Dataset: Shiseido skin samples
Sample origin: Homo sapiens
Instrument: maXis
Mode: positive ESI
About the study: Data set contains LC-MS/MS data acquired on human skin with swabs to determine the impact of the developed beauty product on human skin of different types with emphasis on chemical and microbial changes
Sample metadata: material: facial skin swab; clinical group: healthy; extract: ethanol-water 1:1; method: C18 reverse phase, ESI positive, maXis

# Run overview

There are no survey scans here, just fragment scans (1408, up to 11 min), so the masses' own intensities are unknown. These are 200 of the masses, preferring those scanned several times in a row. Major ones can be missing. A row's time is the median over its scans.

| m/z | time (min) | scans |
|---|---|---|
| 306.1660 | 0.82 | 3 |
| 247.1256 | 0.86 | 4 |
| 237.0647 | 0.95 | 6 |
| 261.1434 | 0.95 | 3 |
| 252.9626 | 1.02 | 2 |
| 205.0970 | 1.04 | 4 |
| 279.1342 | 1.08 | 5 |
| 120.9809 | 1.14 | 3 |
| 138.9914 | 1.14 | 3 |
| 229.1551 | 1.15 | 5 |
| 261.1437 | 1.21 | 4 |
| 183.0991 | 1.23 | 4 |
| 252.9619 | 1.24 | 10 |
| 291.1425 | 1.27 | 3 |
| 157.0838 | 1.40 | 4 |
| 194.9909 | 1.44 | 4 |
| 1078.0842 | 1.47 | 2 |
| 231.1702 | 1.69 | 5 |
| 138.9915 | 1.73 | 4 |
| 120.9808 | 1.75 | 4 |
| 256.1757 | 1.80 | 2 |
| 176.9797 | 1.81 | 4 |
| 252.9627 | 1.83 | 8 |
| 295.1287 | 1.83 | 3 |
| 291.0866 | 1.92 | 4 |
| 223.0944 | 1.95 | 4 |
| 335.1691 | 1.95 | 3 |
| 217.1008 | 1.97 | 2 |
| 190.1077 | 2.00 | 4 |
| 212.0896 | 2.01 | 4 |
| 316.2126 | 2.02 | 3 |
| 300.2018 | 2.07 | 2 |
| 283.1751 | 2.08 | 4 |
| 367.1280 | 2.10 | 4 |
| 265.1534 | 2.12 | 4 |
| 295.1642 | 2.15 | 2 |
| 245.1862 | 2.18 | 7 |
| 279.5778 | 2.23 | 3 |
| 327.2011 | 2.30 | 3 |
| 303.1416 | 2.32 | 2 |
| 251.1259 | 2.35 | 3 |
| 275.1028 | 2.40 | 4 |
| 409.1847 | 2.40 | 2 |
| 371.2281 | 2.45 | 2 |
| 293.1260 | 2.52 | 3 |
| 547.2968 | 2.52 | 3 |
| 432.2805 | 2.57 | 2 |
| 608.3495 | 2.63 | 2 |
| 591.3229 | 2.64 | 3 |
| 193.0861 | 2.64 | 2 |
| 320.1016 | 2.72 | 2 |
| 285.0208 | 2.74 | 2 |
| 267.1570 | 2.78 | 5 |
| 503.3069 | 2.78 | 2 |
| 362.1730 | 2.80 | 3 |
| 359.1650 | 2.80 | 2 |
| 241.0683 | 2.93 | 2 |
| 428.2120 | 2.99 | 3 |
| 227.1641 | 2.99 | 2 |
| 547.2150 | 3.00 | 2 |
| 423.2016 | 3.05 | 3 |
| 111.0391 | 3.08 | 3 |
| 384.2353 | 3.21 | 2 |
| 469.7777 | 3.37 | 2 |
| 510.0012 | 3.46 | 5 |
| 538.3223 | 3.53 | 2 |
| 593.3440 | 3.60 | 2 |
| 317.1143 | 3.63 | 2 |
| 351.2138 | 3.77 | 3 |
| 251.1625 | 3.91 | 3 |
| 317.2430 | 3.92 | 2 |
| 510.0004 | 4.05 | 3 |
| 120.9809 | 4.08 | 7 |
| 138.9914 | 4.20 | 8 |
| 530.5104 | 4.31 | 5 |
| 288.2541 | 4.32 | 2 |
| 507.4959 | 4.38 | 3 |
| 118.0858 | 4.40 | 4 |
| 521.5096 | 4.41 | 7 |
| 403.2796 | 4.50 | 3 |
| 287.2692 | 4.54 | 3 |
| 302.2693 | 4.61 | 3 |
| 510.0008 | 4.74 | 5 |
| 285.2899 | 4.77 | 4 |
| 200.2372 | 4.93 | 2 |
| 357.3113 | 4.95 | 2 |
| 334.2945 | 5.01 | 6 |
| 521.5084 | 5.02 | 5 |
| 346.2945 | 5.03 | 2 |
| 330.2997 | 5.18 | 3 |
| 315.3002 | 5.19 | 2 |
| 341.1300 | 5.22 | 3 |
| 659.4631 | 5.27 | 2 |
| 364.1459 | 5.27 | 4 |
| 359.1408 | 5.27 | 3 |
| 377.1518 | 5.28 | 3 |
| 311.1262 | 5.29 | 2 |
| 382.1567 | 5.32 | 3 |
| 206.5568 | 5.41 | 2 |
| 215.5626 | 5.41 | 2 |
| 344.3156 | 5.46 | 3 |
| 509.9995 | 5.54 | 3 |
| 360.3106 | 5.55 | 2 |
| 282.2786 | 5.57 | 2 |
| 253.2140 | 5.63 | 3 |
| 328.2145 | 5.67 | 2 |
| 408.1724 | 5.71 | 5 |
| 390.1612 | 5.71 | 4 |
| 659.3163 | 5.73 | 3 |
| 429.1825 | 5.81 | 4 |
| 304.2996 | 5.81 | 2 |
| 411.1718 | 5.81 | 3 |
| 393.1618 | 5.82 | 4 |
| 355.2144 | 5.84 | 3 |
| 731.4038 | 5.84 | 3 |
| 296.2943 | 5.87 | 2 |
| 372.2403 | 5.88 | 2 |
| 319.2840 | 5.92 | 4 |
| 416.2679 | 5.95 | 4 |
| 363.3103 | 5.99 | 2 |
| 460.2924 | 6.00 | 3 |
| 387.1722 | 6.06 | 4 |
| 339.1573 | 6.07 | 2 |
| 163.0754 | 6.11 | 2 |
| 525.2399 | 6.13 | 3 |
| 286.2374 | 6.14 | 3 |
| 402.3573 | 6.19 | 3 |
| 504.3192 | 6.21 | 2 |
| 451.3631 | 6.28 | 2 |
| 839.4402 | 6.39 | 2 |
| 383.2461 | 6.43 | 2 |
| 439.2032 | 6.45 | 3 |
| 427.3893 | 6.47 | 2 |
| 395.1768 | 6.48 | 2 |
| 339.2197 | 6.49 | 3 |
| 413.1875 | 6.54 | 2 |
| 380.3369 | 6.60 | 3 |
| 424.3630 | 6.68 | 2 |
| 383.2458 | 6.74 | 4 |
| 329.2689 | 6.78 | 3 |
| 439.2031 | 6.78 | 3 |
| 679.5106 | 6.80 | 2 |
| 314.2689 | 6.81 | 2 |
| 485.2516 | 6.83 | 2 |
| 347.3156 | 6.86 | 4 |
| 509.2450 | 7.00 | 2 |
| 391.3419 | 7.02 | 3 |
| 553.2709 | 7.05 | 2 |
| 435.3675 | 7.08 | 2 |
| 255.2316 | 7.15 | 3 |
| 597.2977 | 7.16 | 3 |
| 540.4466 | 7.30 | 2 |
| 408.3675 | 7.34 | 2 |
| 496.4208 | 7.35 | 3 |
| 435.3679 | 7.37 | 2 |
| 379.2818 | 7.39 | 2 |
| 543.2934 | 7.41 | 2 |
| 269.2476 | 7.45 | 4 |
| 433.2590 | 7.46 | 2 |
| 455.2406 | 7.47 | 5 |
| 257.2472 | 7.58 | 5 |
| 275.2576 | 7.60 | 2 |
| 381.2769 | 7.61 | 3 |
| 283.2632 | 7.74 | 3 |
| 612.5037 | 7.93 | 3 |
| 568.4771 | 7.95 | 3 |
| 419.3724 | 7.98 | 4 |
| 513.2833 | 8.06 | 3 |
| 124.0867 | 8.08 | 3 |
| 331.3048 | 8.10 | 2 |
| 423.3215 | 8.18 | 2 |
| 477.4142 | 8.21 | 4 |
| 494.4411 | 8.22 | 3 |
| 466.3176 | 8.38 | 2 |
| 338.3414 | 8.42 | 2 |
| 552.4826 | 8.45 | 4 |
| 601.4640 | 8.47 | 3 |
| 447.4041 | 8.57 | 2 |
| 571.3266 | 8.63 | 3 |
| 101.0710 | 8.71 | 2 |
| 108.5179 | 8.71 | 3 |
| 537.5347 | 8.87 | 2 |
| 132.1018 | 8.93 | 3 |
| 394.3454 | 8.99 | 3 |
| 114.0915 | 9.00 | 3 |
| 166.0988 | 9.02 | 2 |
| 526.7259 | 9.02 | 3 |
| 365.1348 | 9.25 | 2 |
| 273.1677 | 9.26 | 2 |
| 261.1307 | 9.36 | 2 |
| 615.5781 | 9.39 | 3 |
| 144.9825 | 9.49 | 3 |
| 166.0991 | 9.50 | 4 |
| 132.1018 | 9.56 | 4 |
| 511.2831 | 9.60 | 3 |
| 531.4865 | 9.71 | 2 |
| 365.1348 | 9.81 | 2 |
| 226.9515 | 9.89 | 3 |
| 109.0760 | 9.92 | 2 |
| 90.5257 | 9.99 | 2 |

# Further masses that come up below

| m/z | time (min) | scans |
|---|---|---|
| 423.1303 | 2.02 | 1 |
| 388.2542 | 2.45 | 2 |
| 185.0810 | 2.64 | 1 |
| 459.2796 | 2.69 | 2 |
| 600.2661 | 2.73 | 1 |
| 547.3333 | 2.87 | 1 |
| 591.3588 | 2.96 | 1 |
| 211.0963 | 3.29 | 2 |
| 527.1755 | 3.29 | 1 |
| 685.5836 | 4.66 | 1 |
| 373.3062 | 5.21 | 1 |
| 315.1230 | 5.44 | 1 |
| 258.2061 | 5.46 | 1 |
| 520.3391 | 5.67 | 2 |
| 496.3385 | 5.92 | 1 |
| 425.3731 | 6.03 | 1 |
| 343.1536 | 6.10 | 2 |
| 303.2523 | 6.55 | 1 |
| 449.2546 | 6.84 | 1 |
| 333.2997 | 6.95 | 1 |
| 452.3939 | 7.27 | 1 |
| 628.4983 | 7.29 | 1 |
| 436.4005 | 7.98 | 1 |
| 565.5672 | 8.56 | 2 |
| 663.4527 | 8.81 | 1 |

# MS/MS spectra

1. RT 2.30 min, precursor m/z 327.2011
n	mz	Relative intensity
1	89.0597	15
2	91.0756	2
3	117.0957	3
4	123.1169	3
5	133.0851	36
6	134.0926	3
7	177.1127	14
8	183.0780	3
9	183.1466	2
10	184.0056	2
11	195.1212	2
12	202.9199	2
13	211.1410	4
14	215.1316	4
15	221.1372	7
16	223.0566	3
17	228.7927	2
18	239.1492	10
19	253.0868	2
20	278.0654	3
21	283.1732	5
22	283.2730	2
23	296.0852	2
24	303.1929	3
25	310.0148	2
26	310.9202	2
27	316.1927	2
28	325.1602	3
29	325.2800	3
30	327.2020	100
[M+H]+ of C14H30O8, probably heptaethylene glycol, OCCOCCOCCOCCOCCOCCOCCO. Confidence 0.89. Likely class: Organooxygen compounds.
Candidates for C14H30O8 [M+H]+, with the chance of each:
heptaethylene glycol, OCCOCCOCCOCCOCCOCCOCCO: 0.89
something else: 0.11

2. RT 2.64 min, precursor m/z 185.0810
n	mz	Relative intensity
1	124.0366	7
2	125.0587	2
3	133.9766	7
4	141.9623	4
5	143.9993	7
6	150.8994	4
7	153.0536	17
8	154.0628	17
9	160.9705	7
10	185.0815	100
Mass differences fit CH4O to 153.0536, C2H4O2 to 125.0587. Assigned product ions: 153.0536 C8H9O3+, 125.0587 C7H9O2+. Tentatively 3,4,5-Trimethoxyphenol, COc1cc(O)cc(OC)c1OC (C9H12O4, [M+H]+). Confidence 0.52.
Candidates for C9H12O4 [M+H]+, with the chance of each:
3,4,5-Trimethoxyphenol, COc1cc(O)cc(OC)c1OC: 0.52
2,4,6-Trimethoxyphenol, COc1cc(OC)c(O)c(OC)c1: 0.05
methyl 2-acetyl-5-methyl-2,3-dihydrofuran-4-carboxylate, COC(=O)C1=C(C)OC(C(C)=O)C1: 0.04
something else: 0.39

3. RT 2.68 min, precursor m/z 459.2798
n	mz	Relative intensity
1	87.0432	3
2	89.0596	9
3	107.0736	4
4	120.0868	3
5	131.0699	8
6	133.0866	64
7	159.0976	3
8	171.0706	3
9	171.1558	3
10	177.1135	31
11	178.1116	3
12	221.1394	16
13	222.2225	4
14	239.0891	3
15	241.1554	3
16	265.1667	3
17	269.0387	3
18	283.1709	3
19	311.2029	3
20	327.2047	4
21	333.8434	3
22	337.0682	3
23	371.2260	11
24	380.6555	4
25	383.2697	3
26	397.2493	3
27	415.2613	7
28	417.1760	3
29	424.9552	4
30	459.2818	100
[M+H]+ of C20H42O11, probably decaethylene glycol, OCCOCCOCCOCCOCCOCCOCCOCCOCCOCCO. Confidence 0.83. Likely class: Organooxygen compounds.
Candidates for C20H42O11 [M+H]+, with the chance of each:
decaethylene glycol, OCCOCCOCCOCCOCCOCCOCCOCCOCCOCCO: 0.83
something else: 0.17

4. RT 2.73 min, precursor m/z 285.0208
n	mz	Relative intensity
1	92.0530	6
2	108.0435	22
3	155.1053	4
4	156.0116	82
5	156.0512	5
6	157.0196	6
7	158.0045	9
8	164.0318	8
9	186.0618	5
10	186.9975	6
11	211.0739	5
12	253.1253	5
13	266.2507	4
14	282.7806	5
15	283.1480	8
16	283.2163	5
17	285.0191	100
Tentatively Sulfaclozine, Nc1ccc(S(=O)(=O)Nc2cncc(Cl)n2)cc1 or a related isomer (C10H9ClN4O2S, [M+H]+). Confidence 0.65. Likely class: Benzene and substituted derivatives.
Candidates for C10H9ClN4O2S [M+H]+, with the chance of each:
Sulfaclozine, Nc1ccc(S(=O)(=O)Nc2cncc(Cl)n2)cc1: 0.43
Sulfachloropyridazine, Nc1ccc(S(=O)(=O)Nc2ccc(Cl)nn2)cc1: 0.40
sulfachlorpyrazine, Nc1ccc(S(=O)(=O)Nc2cnc(Cl)cn2)cc1: 0.04
something else: 0.13

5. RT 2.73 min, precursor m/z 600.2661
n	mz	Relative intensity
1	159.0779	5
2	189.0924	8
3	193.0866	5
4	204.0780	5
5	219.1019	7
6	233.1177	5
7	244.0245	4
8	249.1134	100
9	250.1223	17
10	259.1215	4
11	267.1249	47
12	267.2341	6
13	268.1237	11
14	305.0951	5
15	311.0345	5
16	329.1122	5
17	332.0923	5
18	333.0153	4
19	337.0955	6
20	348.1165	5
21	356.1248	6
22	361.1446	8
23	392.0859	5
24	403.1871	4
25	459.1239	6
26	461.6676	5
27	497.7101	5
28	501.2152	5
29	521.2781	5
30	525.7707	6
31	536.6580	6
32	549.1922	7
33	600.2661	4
Likely Lyoniresinol 9'-glucoside, COc1cc(C2c3c(cc(OC)c(O)c3OC)CC(CO)C2COC2OC(CO)C(O)C(O)C2O)cc(OC)c1O or a close isomer (C28H38O13, [M+NH4]+). Confidence 0.90. Likely class: Lignan glycosides.
Candidates for C28H38O13 [M+NH4]+, with the chance of each:
Lyoniresinol 9'-glucoside, COc1cc(C2c3c(cc(OC)c(O)c3OC)CC(CO)C2COC2OC(CO)C(O)C(O)C2O)cc(OC)c1O: 0.34
COc1cc(C2c3c(cc(OC)c(OC)c3O)CC(COC3OC(CO)C(O)C(O)C3O)C2CO)cc(O)c1OC: 0.14
Lyoniresinol 9-glucoside, COc1cc(C2c3c(cc(OC)c(O)c3OC)CC(COC3OC(CO)C(O)C(O)C3O)C2CO)cc(OC)c1O: 0.07
COc1cc(C2c3c(cc(OC)c(OC)c3O)CC(CO)C2COC2OC(CO)C(O)C(O)C2O)cc(OC)c1O: 0.05
COc1cc(C2c3cc(OC)c(OC)c(O)c3CC(CO)C2CO)cc(OC)c1OC1OC(CO)C(O)C(O)C1O: 0.05
something else: 0.35

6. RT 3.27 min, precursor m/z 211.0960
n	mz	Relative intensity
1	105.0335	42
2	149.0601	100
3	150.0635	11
[M+H]+ of C11H14O4, probably 2-(2-Hydroxyethoxy)ethyl benzoate, O=C(OCCOCCO)c1ccccc1. Confidence 0.76. Likely class: Benzene and substituted derivatives.
Candidates for C11H14O4 [M+H]+, with the chance of each:
2-(2-Hydroxyethoxy)ethyl benzoate, O=C(OCCOCCO)c1ccccc1: 0.76
something else: 0.24

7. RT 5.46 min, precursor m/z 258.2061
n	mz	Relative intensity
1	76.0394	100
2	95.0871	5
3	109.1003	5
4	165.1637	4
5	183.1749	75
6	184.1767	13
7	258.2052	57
Mass differences fit C2H5NO2 to 183.1749. Likely N-Lauroylglycine, CCCCCCCCCCCC(=O)NCC(=O)O or a close isomer (C14H27NO3, [M+H]+). Confidence 0.89. Likely class: Carboxylic acids and derivatives.

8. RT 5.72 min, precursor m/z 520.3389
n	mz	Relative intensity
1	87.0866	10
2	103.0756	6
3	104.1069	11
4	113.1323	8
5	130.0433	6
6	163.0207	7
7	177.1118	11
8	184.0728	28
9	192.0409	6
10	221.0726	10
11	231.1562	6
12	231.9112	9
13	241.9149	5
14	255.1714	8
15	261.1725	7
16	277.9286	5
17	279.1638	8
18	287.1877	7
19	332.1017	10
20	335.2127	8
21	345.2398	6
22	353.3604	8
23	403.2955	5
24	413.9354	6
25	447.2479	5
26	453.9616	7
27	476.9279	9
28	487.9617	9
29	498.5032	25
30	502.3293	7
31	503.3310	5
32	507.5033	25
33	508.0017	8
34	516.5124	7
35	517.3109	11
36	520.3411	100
Peaks explained: 502.3293 C26H49NO6P+, 255.1714 C11H28O4P+, 192.0409 C6H11NO4P+, 184.0728 C5H15NO4P+, 113.1323 C8H17+, 104.1069 C5H14NO+. Fragments are those of a lysophosphatidylcholine. Mass fits LPC 18:2, C26H50NO7P, as [M+H]+.

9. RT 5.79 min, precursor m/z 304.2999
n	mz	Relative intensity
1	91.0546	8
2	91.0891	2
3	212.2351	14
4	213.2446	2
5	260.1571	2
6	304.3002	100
[M]+ of C21H38N: Benzododecinium, CCCCCCCCCCCC[N+](C)(C)Cc1ccccc1, or an isomer much like it. Confidence 0.96. Likely class: Benzene and substituted derivatives.

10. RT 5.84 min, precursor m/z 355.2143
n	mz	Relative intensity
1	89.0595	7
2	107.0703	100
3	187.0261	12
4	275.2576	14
Mass differences fit SO3 to 275.2576. Assigned ions: 275.2576 C16H35O3+, 107.0703 C4H11O3+, 89.0595 C4H9O2+. Likely 2-(2-dodecoxyethoxy)ethyl hydrogen sulfate, CCCCCCCCCCCCOCCOCCOS(=O)(=O)O or a close isomer (C16H34O6S, [M+H]+). Confidence 0.76. Likely class: Organic sulfuric acids and derivatives.

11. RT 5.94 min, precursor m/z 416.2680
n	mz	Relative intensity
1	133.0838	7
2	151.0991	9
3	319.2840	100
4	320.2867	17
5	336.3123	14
Mass differences fit SO3 to 336.3123. Tentatively 2-[2-(2-dodecoxyethoxy)ethoxy]ethyl hydrogen sulfate, CCCCCCCCCCCCOCCOCCOCCOS(=O)(=O)O or a related isomer (C18H38O7S, [M+NH4]+). Confidence 0.63.

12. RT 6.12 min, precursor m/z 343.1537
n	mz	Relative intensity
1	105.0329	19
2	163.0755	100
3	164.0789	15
Likely Di(propylene glycol) dibenzoate, CC(COCC(C)OC(=O)c1ccccc1)OC(=O)c1ccccc1 or a close isomer (C20H22O5, [M+H]+). A better scan would help confirm this. Confidence 0.70.
Candidates for C20H22O5 [M+H]+, with the chance of each:
Di(propylene glycol) dibenzoate, CC(COCC(C)OC(=O)c1ccccc1)OC(=O)c1ccccc1: 0.47
3-(3-benzoyloxypropoxy)propyl benzoate, O=C(OCCCOCCCOC(=O)c1ccccc1)c1ccccc1: 0.08
2-(2-benzoyloxypropoxy)propyl benzoate, CC(COC(=O)c1ccccc1)OCC(C)OC(=O)c1ccccc1: 0.07
something else: 0.38

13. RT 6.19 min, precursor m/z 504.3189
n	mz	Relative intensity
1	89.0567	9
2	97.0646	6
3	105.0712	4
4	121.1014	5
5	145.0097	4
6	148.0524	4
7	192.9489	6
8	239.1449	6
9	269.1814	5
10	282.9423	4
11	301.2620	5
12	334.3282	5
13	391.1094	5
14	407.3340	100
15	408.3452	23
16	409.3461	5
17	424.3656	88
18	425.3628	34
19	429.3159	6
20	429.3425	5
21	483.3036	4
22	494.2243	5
Mass differences fit SO3 to 424.3656. Fragment formulas: 407.3340 C22H47O6+, 145.0097 C9H5S+, 121.1014 C9H13+, 105.0712 C8H9+, 97.0646 C6H9O+. Tentatively C12-alkyl-5-ethoxy-sulfate, CCCCCCCCCCCCOCCOCCOCCOCCOCCOS(=O)(=O)O or a related isomer (C22H46O9S, [M+NH4]+).

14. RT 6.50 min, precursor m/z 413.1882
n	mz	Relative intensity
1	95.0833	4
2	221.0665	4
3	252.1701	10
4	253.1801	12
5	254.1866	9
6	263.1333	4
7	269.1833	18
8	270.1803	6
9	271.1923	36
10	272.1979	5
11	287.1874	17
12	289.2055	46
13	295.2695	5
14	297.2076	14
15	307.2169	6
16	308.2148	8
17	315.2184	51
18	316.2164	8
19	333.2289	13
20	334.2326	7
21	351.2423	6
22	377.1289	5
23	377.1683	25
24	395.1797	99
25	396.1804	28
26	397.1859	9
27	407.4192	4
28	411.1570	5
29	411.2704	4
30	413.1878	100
Mass differences fit H2O to 395.1797, 2 H2O to 377.1683, SO3 to 333.2289. Tentatively Cinalukast, CCC(CC)(CC(=O)Nc1cccc(C=Cc2nc(C3CCC3)cs2)c1)C(=O)O or a related isomer (C23H28N2O3S, [M+H]+). A better scan would help confirm this. Confidence 0.63.
Candidates for C23H28N2O3S [M+H]+, with the chance of each:
Cinalukast, CCC(CC)(CC(=O)Nc1cccc(C=Cc2nc(C3CCC3)cs2)c1)C(=O)O: 0.36
something else: 0.64

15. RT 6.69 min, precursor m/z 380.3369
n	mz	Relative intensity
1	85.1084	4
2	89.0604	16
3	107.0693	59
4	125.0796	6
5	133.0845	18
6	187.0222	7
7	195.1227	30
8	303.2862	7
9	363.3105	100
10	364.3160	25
Mass differences fit NH3 to 363.3105. Likely 3,6,9,12-Tetraoxatetracosan-1-ol, CCCCCCCCCCCCOCCOCCOCCOCCO or a close isomer (C20H42O5, [M+NH4]+). Confidence 0.82. Likely class: Organooxygen compounds.

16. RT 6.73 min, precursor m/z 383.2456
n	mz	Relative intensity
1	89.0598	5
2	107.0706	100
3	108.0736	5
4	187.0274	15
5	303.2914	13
Mass differences fit SO3 to 303.2914. Peaks explained: 187.0274 C4H11O6S+, 107.0706 C4H11O3+. Likely 2-(2-tetradecoxyethoxy)ethyl hydrogen sulfate, CCCCCCCCCCCCCCOCCOCCOS(=O)(=O)O or a close isomer (C18H38O6S, [M+H]+). Confidence 0.75. Likely class: Organic sulfuric acids and derivatives.

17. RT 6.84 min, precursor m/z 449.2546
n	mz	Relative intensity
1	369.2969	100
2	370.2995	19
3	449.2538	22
Mass differences fit SO3 to 369.2969. Likely 2-[2-(2-tetradecoxyethoxy)ethoxy]ethyl hydrogen sulfate, CCCCCCCCCCCCCCOCCOCCOCCOS(=O)(=O)O or a close isomer (C20H42O7S, [M+Na]+). Confidence 0.79. Likely class: Organic sulfuric acids and derivatives.

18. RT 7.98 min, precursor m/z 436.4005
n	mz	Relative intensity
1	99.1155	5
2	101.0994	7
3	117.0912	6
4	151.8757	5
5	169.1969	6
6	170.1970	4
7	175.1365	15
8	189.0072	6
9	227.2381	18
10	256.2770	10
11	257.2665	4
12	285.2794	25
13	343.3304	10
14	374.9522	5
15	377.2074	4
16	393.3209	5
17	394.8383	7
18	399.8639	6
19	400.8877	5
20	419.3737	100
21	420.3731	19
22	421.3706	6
Mass differences fit NH3 to 419.3737. Tentatively 2-[2-[2-(2-hexadecoxyethoxy)ethoxy]ethoxy]ethanol, CCCCCCCCCCCCCCCCOCCOCCOCCOCCO or a related isomer (C24H50O5, [M+NH4]+). A better scan would help confirm this. Confidence 0.58.

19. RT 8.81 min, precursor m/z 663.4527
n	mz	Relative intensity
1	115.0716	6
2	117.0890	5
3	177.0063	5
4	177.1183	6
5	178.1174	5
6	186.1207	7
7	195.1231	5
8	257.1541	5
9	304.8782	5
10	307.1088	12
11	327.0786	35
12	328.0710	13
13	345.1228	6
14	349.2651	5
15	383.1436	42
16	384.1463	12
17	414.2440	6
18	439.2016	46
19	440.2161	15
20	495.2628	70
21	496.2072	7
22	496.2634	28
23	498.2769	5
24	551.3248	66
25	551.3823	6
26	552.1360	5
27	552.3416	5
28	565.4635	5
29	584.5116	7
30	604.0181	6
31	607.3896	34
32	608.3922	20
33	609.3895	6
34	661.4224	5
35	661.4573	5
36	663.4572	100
Formula C42H63O4P, ion [M+H]+. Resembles Tris(2,4-di-tert-butylphenyl)phosphate (CC(C)(C)c1ccc(OP(=O)(Oc2ccc(C(C)(C)C)cc2C(C)(C)C)Oc2ccc(C(C)(C)C)cc2C(C)(C)C)c(C(C)(C)C)c1) but not peak for peak; possibly an isomer. Belongs to Organic acids and derivatives / Organic phosphoric acids and derivatives.

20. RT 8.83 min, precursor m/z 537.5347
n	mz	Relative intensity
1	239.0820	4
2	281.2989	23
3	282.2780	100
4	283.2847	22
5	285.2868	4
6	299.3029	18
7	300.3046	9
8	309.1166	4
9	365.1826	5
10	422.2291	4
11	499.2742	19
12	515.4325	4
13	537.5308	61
Tentatively N-[2-(hexadecanoylamino)ethyl]hexadecanamide, CCCCCCCCCCCCCCCC(=O)NCCNC(=O)CCCCCCCCCCCCCCC or a related isomer (C34H68N2O2, [M+H]+). A better scan would help confirm this. Confidence 0.70.

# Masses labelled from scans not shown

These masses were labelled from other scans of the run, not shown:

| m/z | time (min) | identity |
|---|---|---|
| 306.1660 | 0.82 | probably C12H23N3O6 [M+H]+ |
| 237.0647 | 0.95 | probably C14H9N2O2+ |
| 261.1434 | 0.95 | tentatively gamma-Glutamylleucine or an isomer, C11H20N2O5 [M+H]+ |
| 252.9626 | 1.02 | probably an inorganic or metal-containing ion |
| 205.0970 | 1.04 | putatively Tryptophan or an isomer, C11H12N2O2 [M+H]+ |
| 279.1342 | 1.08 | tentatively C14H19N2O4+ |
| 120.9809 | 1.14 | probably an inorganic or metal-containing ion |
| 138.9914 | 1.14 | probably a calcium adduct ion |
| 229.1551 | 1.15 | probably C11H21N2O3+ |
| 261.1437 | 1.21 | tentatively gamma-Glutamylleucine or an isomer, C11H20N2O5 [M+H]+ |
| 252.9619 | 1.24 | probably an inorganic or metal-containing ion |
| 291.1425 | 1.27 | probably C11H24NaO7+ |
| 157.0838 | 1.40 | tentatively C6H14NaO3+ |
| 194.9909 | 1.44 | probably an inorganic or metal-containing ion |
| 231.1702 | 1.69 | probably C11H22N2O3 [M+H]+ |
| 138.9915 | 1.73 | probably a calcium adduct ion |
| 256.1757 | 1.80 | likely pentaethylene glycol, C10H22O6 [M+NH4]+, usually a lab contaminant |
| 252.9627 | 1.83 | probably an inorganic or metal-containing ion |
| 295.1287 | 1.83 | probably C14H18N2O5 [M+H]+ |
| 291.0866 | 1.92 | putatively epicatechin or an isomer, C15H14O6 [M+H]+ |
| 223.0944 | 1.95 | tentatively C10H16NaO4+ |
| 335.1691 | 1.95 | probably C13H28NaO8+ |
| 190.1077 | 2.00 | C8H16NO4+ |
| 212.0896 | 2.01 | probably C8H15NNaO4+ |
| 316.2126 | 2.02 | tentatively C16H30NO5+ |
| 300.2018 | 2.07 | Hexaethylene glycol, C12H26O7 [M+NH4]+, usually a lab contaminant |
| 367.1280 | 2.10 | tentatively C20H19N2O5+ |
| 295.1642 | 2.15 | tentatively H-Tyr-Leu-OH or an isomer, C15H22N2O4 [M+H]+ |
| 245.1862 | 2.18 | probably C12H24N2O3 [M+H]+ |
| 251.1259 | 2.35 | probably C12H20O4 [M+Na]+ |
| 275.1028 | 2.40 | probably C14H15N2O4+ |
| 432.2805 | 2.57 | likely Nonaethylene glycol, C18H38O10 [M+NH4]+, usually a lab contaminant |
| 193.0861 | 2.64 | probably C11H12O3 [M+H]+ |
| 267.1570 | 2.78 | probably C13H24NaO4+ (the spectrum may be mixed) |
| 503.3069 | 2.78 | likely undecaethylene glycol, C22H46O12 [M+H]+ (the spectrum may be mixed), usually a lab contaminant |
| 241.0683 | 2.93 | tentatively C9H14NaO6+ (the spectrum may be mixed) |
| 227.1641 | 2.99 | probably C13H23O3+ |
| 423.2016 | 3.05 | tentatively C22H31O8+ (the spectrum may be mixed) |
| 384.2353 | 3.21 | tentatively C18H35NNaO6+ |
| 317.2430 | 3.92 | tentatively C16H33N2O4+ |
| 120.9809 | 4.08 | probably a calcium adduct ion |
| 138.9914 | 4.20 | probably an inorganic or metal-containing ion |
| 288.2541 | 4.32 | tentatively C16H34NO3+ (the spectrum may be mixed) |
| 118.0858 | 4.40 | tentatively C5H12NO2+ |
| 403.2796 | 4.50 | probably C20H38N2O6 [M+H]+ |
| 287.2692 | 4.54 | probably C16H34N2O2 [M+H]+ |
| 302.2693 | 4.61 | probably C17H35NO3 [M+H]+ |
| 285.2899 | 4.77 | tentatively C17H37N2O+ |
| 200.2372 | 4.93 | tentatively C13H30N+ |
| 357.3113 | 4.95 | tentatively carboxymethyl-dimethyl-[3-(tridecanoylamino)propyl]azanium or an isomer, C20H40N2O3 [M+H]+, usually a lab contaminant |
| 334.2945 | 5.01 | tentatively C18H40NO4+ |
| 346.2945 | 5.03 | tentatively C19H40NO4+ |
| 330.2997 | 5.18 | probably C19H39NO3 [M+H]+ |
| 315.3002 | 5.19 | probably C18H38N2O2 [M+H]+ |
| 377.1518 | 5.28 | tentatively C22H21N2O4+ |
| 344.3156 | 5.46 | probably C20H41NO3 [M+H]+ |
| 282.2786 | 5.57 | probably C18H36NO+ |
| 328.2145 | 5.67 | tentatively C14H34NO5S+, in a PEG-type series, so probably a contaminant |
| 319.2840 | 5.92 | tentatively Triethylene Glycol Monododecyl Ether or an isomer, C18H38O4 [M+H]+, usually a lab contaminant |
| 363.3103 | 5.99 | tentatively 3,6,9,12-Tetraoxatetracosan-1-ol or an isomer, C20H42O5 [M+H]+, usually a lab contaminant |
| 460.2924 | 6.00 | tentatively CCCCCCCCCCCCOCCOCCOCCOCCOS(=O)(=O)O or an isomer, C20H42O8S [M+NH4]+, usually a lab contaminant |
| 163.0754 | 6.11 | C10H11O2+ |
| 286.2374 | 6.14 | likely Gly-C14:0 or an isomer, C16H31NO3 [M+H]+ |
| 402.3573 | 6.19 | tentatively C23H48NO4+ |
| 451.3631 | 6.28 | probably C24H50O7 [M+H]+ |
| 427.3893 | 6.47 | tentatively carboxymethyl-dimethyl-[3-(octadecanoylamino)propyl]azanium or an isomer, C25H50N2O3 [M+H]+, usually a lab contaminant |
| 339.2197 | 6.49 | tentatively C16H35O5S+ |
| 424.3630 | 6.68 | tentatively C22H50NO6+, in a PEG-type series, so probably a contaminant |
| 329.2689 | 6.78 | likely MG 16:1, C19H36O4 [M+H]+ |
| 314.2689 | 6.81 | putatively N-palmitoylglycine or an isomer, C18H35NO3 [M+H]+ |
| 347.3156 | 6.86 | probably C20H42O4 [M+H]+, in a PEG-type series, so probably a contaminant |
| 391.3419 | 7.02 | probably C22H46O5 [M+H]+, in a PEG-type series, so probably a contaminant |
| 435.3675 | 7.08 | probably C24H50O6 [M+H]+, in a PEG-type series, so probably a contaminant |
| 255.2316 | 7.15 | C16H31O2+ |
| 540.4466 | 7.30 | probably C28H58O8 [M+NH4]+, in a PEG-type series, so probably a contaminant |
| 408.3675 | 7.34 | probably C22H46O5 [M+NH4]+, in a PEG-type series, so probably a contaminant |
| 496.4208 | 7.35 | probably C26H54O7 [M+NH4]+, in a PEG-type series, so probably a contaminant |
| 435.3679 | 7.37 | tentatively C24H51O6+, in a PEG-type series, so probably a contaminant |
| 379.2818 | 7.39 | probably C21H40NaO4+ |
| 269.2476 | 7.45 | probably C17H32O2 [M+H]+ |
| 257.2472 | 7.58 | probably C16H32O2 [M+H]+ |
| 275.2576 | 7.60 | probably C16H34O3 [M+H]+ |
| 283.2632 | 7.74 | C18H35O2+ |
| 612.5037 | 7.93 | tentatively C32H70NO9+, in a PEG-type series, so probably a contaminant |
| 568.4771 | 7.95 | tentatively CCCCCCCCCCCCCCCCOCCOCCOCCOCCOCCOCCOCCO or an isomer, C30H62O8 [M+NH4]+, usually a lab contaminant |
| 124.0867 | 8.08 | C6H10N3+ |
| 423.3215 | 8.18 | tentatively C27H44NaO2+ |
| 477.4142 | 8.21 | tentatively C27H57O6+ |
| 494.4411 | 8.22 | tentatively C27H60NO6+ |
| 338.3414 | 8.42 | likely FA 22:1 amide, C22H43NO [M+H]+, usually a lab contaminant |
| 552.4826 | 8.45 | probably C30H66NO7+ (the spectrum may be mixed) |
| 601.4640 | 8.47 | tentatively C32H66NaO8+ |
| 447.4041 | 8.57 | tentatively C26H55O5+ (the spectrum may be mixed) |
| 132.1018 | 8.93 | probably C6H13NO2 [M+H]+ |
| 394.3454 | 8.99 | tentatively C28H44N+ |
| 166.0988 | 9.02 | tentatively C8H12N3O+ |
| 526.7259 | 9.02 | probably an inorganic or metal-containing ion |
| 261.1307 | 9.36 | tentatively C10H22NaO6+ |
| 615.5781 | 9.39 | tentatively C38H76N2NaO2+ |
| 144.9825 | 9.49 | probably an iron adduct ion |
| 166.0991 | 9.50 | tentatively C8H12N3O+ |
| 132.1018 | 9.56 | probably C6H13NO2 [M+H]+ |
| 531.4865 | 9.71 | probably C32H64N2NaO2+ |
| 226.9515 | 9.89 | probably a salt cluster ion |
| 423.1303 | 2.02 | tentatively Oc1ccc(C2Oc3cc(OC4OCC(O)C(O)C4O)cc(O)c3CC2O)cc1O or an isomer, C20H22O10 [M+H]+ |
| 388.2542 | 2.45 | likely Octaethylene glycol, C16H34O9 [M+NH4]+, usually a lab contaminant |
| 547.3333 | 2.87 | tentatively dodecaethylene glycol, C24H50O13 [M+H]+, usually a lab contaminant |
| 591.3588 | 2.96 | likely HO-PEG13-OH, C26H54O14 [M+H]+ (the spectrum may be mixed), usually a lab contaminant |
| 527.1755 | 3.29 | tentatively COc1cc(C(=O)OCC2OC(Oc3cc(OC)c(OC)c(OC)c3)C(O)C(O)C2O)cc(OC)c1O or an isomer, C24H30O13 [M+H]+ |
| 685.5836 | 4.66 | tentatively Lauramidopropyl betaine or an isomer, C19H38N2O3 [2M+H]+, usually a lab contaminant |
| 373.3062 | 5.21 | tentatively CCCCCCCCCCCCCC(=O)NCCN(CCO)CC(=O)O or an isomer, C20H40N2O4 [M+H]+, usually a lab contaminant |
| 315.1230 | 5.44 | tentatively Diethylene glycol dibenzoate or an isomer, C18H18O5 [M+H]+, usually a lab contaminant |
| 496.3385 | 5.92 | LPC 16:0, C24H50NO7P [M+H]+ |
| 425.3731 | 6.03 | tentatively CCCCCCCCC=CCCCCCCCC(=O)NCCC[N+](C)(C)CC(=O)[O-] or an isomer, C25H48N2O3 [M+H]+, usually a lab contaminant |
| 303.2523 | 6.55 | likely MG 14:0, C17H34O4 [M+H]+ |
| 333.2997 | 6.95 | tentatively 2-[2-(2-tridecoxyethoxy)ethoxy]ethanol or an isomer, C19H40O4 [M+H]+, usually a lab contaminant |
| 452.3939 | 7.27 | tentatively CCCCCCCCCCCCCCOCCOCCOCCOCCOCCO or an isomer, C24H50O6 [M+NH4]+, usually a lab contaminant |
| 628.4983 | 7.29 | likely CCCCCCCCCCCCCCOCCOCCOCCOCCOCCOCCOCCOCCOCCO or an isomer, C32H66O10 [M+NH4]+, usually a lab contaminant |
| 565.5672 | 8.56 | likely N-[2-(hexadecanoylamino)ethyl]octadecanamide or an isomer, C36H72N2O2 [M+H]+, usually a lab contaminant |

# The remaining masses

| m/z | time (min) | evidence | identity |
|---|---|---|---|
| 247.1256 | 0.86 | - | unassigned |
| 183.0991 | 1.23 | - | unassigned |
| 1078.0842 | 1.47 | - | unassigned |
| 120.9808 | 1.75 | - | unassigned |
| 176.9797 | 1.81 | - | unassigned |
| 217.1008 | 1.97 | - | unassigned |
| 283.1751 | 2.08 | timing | probably [M+H]+ of the molecule that gives 300.2018 (Hexaethylene glycol), usually a lab contaminant |
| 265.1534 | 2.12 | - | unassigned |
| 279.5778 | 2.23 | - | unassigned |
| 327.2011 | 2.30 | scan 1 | likely heptaethylene glycol, C14H30O8 [M+H]+, usually a lab contaminant |
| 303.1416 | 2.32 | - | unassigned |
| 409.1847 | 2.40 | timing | probably [M+K]+ of the molecule that gives 388.2542 (likely Octaethylene glycol), usually a lab contaminant |
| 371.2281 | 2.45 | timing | probably [M+H]+ of the molecule that gives 388.2542 (likely Octaethylene glycol), usually a lab contaminant |
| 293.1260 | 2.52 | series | probably an ethoxylated polymer, one of a series with steps of C2H4O |
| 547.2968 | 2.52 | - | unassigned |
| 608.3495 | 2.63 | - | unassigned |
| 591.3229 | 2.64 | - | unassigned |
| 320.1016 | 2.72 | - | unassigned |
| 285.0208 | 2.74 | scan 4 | tentatively Sulfaclozine or an isomer, C10H9ClN4O2S [M+H]+, often an added standard |
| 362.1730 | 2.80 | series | probably an ethoxylated polymer, one of a series with steps of C2H4O |
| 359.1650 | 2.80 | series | probably an ethoxylated polymer, one of a series with steps of C2H4O |
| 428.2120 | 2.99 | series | probably an ethoxylated polymer, one of a series with steps of C2H4O |
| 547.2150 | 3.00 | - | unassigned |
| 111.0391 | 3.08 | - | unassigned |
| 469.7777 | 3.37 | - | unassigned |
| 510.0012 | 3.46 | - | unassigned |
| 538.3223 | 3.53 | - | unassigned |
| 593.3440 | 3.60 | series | probably an ethoxylated polymer, one of a series with steps of C2H4O |
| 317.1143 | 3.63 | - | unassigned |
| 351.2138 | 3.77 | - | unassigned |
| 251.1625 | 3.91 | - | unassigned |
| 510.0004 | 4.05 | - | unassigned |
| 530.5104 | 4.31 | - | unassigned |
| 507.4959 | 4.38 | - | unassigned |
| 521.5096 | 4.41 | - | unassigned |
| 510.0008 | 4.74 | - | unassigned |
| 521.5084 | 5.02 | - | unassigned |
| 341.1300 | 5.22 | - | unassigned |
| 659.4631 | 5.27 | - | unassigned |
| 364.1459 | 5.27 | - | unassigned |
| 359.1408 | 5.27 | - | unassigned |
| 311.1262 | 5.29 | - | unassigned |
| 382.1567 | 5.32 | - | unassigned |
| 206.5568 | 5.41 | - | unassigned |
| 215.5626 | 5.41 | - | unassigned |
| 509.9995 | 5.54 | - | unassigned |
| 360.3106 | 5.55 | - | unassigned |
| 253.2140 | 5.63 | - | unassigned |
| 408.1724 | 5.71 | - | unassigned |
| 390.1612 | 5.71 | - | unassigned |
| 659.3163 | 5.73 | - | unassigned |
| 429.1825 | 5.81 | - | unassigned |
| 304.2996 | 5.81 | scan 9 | Benzododecinium or an isomer, C21H38N [M]+, usually a lab contaminant |
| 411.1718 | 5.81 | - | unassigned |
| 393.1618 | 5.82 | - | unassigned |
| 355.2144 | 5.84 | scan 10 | likely 2-(2-dodecoxyethoxy)ethyl hydrogen sulfate or an isomer, C16H34O6S [M+H]+, usually a lab contaminant |
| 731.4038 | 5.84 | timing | probably [2M+Na]+ of the molecule that gives 355.2144 (likely 2-(2-dodecoxyethoxy)ethyl hydrogen sulfate or an isomer), usually a lab contaminant |
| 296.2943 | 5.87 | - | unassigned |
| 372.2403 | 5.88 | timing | probably [M+NH4]+ of the molecule that gives 355.2144 (likely 2-(2-dodecoxyethoxy)ethyl hydrogen sulfate or an isomer), usually a lab contaminant |
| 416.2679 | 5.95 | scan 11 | tentatively 2-[2-(2-dodecoxyethoxy)ethoxy]ethyl hydrogen sulfate or an isomer, C18H38O7S [M+NH4]+, usually a lab contaminant |
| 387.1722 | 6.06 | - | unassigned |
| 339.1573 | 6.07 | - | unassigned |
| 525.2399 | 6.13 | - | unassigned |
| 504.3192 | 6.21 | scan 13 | tentatively C12-alkyl-5-ethoxy-sulfate or an isomer, C22H46O9S [M+NH4]+, usually a lab contaminant |
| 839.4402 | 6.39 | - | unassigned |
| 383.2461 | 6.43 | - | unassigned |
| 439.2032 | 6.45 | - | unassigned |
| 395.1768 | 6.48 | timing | probably [M+H-H2O]+ of the molecule that gives 413.1875 (tentatively Cinalukast or an isomer) |
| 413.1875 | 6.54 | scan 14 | tentatively Cinalukast or an isomer, C23H28N2O3S [M+H]+ |
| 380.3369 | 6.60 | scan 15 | likely 3,6,9,12-Tetraoxatetracosan-1-ol or an isomer, C20H42O5 [M+NH4]+, usually a lab contaminant |
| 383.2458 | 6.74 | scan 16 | likely 2-(2-tetradecoxyethoxy)ethyl hydrogen sulfate or an isomer, C18H38O6S [M+H]+, usually a lab contaminant |
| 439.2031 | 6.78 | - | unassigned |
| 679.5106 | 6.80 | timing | probably [2M+Na]+ of the molecule that gives 329.2689 (likely MG 16:1) |
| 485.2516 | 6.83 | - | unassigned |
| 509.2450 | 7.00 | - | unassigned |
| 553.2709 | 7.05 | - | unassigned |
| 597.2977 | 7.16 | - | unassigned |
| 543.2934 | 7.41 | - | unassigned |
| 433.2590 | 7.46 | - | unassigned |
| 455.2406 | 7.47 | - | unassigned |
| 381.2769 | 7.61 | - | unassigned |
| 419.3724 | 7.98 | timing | probably [M+H]+ of the molecule that gives 436.4005 (C24H50O5), usually a lab contaminant |
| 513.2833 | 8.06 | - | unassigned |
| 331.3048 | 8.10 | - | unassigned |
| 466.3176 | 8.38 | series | probably an ethoxylated polymer, one of a series with steps of C2H4O |
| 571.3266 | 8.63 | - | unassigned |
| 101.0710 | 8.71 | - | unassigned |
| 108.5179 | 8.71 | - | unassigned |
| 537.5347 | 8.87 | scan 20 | tentatively N-[2-(hexadecanoylamino)ethyl]hexadecanamide or an isomer, C34H68N2O2 [M+H]+, usually a lab contaminant |
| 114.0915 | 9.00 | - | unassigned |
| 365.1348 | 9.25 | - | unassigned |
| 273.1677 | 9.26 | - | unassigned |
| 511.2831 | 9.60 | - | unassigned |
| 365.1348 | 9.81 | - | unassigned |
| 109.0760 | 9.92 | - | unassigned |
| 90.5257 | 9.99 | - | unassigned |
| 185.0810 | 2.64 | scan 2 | tentatively 3,4,5-Trimethoxyphenol, C9H12O4 [M+H]+ |
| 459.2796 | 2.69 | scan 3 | likely decaethylene glycol, C20H42O11 [M+H]+, usually a lab contaminant |
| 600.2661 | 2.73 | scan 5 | likely Lyoniresinol 9'-glucoside or an isomer, C28H38O13 [M+NH4]+ |
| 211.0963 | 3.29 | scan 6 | likely 2-(2-Hydroxyethoxy)ethyl benzoate, C11H14O4 [M+H]+, usually a lab contaminant |
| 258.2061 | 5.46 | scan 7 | likely N-Lauroylglycine or an isomer, C14H27NO3 [M+H]+ |
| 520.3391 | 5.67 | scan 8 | LPC 18:2, C26H50NO7P [M+H]+ |
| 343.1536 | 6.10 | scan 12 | likely Di(propylene glycol) dibenzoate or an isomer, C20H22O5 [M+H]+, usually a lab contaminant |
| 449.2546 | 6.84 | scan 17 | likely 2-[2-(2-tetradecoxyethoxy)ethoxy]ethyl hydrogen sulfate or an isomer, C20H42O7S [M+Na]+, usually a lab contaminant |
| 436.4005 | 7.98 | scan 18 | tentatively 2-[2-[2-(2-hexadecoxyethoxy)ethoxy]ethoxy]ethanol or an isomer, C24H50O5 [M+NH4]+, usually a lab contaminant |
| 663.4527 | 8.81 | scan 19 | tentatively Tris(2,4-di-tert-butylphenyl)phosphate or an isomer, C42H63O4P [M+H]+, usually a lab contaminant |

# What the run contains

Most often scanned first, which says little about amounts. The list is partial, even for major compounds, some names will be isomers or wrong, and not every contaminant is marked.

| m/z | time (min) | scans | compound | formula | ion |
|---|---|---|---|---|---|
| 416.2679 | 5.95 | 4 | tentatively 2-[2-(2-dodecoxyethoxy)ethoxy]ethyl hydrogen sulfate or an isomer, usually a lab contaminant | C18H38O7S | [M+NH4]+ |
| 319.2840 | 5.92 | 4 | tentatively Triethylene Glycol Monododecyl Ether or an isomer, usually a lab contaminant | C18H38O4 | [M+H]+ |
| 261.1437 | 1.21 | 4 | tentatively gamma-Glutamylleucine or an isomer | C11H20N2O5 | [M+H]+ |
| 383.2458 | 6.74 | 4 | likely 2-(2-tetradecoxyethoxy)ethyl hydrogen sulfate or an isomer, usually a lab contaminant | C18H38O6S | [M+H]+ |
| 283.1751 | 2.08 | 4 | Hexaethylene glycol, usually a lab contaminant | C12H26O7 | probably [M+H]+ |
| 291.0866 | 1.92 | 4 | putatively epicatechin or an isomer | C15H14O6 | [M+H]+ |
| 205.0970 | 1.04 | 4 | putatively Tryptophan or an isomer | C11H12N2O2 | [M+H]+ |
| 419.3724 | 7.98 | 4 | tentatively 2-[2-[2-(2-hexadecoxyethoxy)ethoxy]ethoxy]ethanol or an isomer, usually a lab contaminant | C24H50O5 | probably [M+H]+ |
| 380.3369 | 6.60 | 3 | likely 3,6,9,12-Tetraoxatetracosan-1-ol or an isomer, usually a lab contaminant | C20H42O5 | [M+NH4]+ |
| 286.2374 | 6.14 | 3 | likely Gly-C14:0 or an isomer | C16H31NO3 | [M+H]+ |
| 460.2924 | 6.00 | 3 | tentatively CCCCCCCCCCCCOCCOCCOCCOCCOS(=O)(=O)O or an isomer, usually a lab contaminant | C20H42O8S | [M+NH4]+ |
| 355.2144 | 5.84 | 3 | likely 2-(2-dodecoxyethoxy)ethyl hydrogen sulfate or an isomer, usually a lab contaminant | C16H34O6S | [M+H]+ |
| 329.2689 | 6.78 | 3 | likely MG 16:1 | C19H36O4 | [M+H]+ |
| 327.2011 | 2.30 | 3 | likely heptaethylene glycol, usually a lab contaminant | C14H30O8 | [M+H]+ |
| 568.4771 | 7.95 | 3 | tentatively CCCCCCCCCCCCCCCCOCCOCCOCCOCCOCCOCCOCCO or an isomer, usually a lab contaminant | C30H62O8 | [M+NH4]+ |
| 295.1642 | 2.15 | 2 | tentatively H-Tyr-Leu-OH or an isomer | C15H22N2O4 | [M+H]+ |
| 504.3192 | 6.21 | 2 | tentatively C12-alkyl-5-ethoxy-sulfate or an isomer, usually a lab contaminant | C22H46O9S | [M+NH4]+ |
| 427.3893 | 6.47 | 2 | tentatively carboxymethyl-dimethyl-[3-(octadecanoylamino)propyl]azanium or an isomer, usually a lab contaminant | C25H50N2O3 | [M+H]+ |
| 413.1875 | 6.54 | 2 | tentatively Cinalukast or an isomer | C23H28N2O3S | [M+H]+ |
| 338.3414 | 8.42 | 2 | likely FA 22:1 amide, usually a lab contaminant | C22H43NO | [M+H]+ |
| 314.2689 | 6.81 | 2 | putatively N-palmitoylglycine or an isomer | C18H35NO3 | [M+H]+ |
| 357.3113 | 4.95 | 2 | tentatively carboxymethyl-dimethyl-[3-(tridecanoylamino)propyl]azanium or an isomer, usually a lab contaminant | C20H40N2O3 | [M+H]+ |
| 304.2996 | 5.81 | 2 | Benzododecinium or an isomer, usually a lab contaminant | C21H38N | [M]+ |
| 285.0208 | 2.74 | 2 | tentatively Sulfaclozine or an isomer, often an added standard | C10H9ClN4O2S | [M+H]+ |
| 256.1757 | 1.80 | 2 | likely pentaethylene glycol, usually a lab contaminant | C10H22O6 | [M+NH4]+ |
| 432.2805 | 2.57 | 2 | likely Nonaethylene glycol, usually a lab contaminant | C18H38O10 | [M+NH4]+ |
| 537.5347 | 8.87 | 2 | tentatively N-[2-(hexadecanoylamino)ethyl]hexadecanamide or an isomer, usually a lab contaminant | C34H68N2O2 | [M+H]+ |
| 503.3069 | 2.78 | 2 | likely undecaethylene glycol (the spectrum may be mixed), usually a lab contaminant | C22H46O12 | [M+H]+ |
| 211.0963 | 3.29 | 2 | likely 2-(2-Hydroxyethoxy)ethyl benzoate, usually a lab contaminant | C11H14O4 | [M+H]+ |
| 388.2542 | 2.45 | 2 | likely Octaethylene glycol, usually a lab contaminant | C16H34O9 | [M+NH4]+ |
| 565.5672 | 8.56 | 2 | likely N-[2-(hexadecanoylamino)ethyl]octadecanamide or an isomer, usually a lab contaminant | C36H72N2O2 | [M+H]+ |
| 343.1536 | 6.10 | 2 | likely Di(propylene glycol) dibenzoate or an isomer, usually a lab contaminant | C20H22O5 | [M+H]+ |
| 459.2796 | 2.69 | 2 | likely decaethylene glycol, usually a lab contaminant | C20H42O11 | [M+H]+ |
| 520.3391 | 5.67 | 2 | LPC 18:2 | C26H50NO7P | [M+H]+ |
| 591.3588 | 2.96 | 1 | likely HO-PEG13-OH (the spectrum may be mixed), usually a lab contaminant | C26H54O14 | [M+H]+ |
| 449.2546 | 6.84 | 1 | likely 2-[2-(2-tetradecoxyethoxy)ethoxy]ethyl hydrogen sulfate or an isomer, usually a lab contaminant | C20H42O7S | [M+Na]+ |
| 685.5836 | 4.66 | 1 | tentatively Lauramidopropyl betaine or an isomer, usually a lab contaminant | C19H38N2O3 | [2M+H]+ |
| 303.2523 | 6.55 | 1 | likely MG 14:0 | C17H34O4 | [M+H]+ |
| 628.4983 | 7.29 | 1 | likely CCCCCCCCCCCCCCOCCOCCOCCOCCOCCOCCOCCOCCOCCO or an isomer, usually a lab contaminant | C32H66O10 | [M+NH4]+ |
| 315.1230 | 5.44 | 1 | tentatively Diethylene glycol dibenzoate or an isomer, usually a lab contaminant | C18H18O5 | [M+H]+ |
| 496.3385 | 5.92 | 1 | LPC 16:0 | C24H50NO7P | [M+H]+ |
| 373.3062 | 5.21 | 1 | tentatively CCCCCCCCCCCCCC(=O)NCCN(CCO)CC(=O)O or an isomer, usually a lab contaminant | C20H40N2O4 | [M+H]+ |
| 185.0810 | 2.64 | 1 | tentatively 3,4,5-Trimethoxyphenol | C9H12O4 | [M+H]+ |
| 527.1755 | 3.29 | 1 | tentatively COc1cc(C(=O)OCC2OC(Oc3cc(OC)c(OC)c(OC)c3)C(O)C(O)C2O)cc(OC)c1O or an isomer | C24H30O13 | [M+H]+ |
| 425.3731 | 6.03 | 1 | tentatively CCCCCCCCC=CCCCCCCCC(=O)NCCC[N+](C)(C)CC(=O)[O-] or an isomer, usually a lab contaminant | C25H48N2O3 | [M+H]+ |
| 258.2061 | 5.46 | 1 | likely N-Lauroylglycine or an isomer | C14H27NO3 | [M+H]+ |
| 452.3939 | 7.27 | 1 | tentatively CCCCCCCCCCCCCCOCCOCCOCCOCCOCCO or an isomer, usually a lab contaminant | C24H50O6 | [M+NH4]+ |
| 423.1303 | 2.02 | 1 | tentatively Oc1ccc(C2Oc3cc(OC4OCC(O)C(O)C4O)cc(O)c3CC2O)cc1O or an isomer | C20H22O10 | [M+H]+ |
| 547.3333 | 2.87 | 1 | tentatively dodecaethylene glycol, usually a lab contaminant | C24H50O13 | [M+H]+ |
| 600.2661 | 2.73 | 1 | likely Lyoniresinol 9'-glucoside or an isomer | C28H38O13 | [M+NH4]+ |
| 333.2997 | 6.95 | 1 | tentatively 2-[2-(2-tridecoxyethoxy)ethoxy]ethanol or an isomer, usually a lab contaminant | C19H40O4 | [M+H]+ |
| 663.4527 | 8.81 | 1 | tentatively Tris(2,4-di-tert-butylphenyl)phosphate or an isomer, usually a lab contaminant | C42H63O4P | [M+H]+ |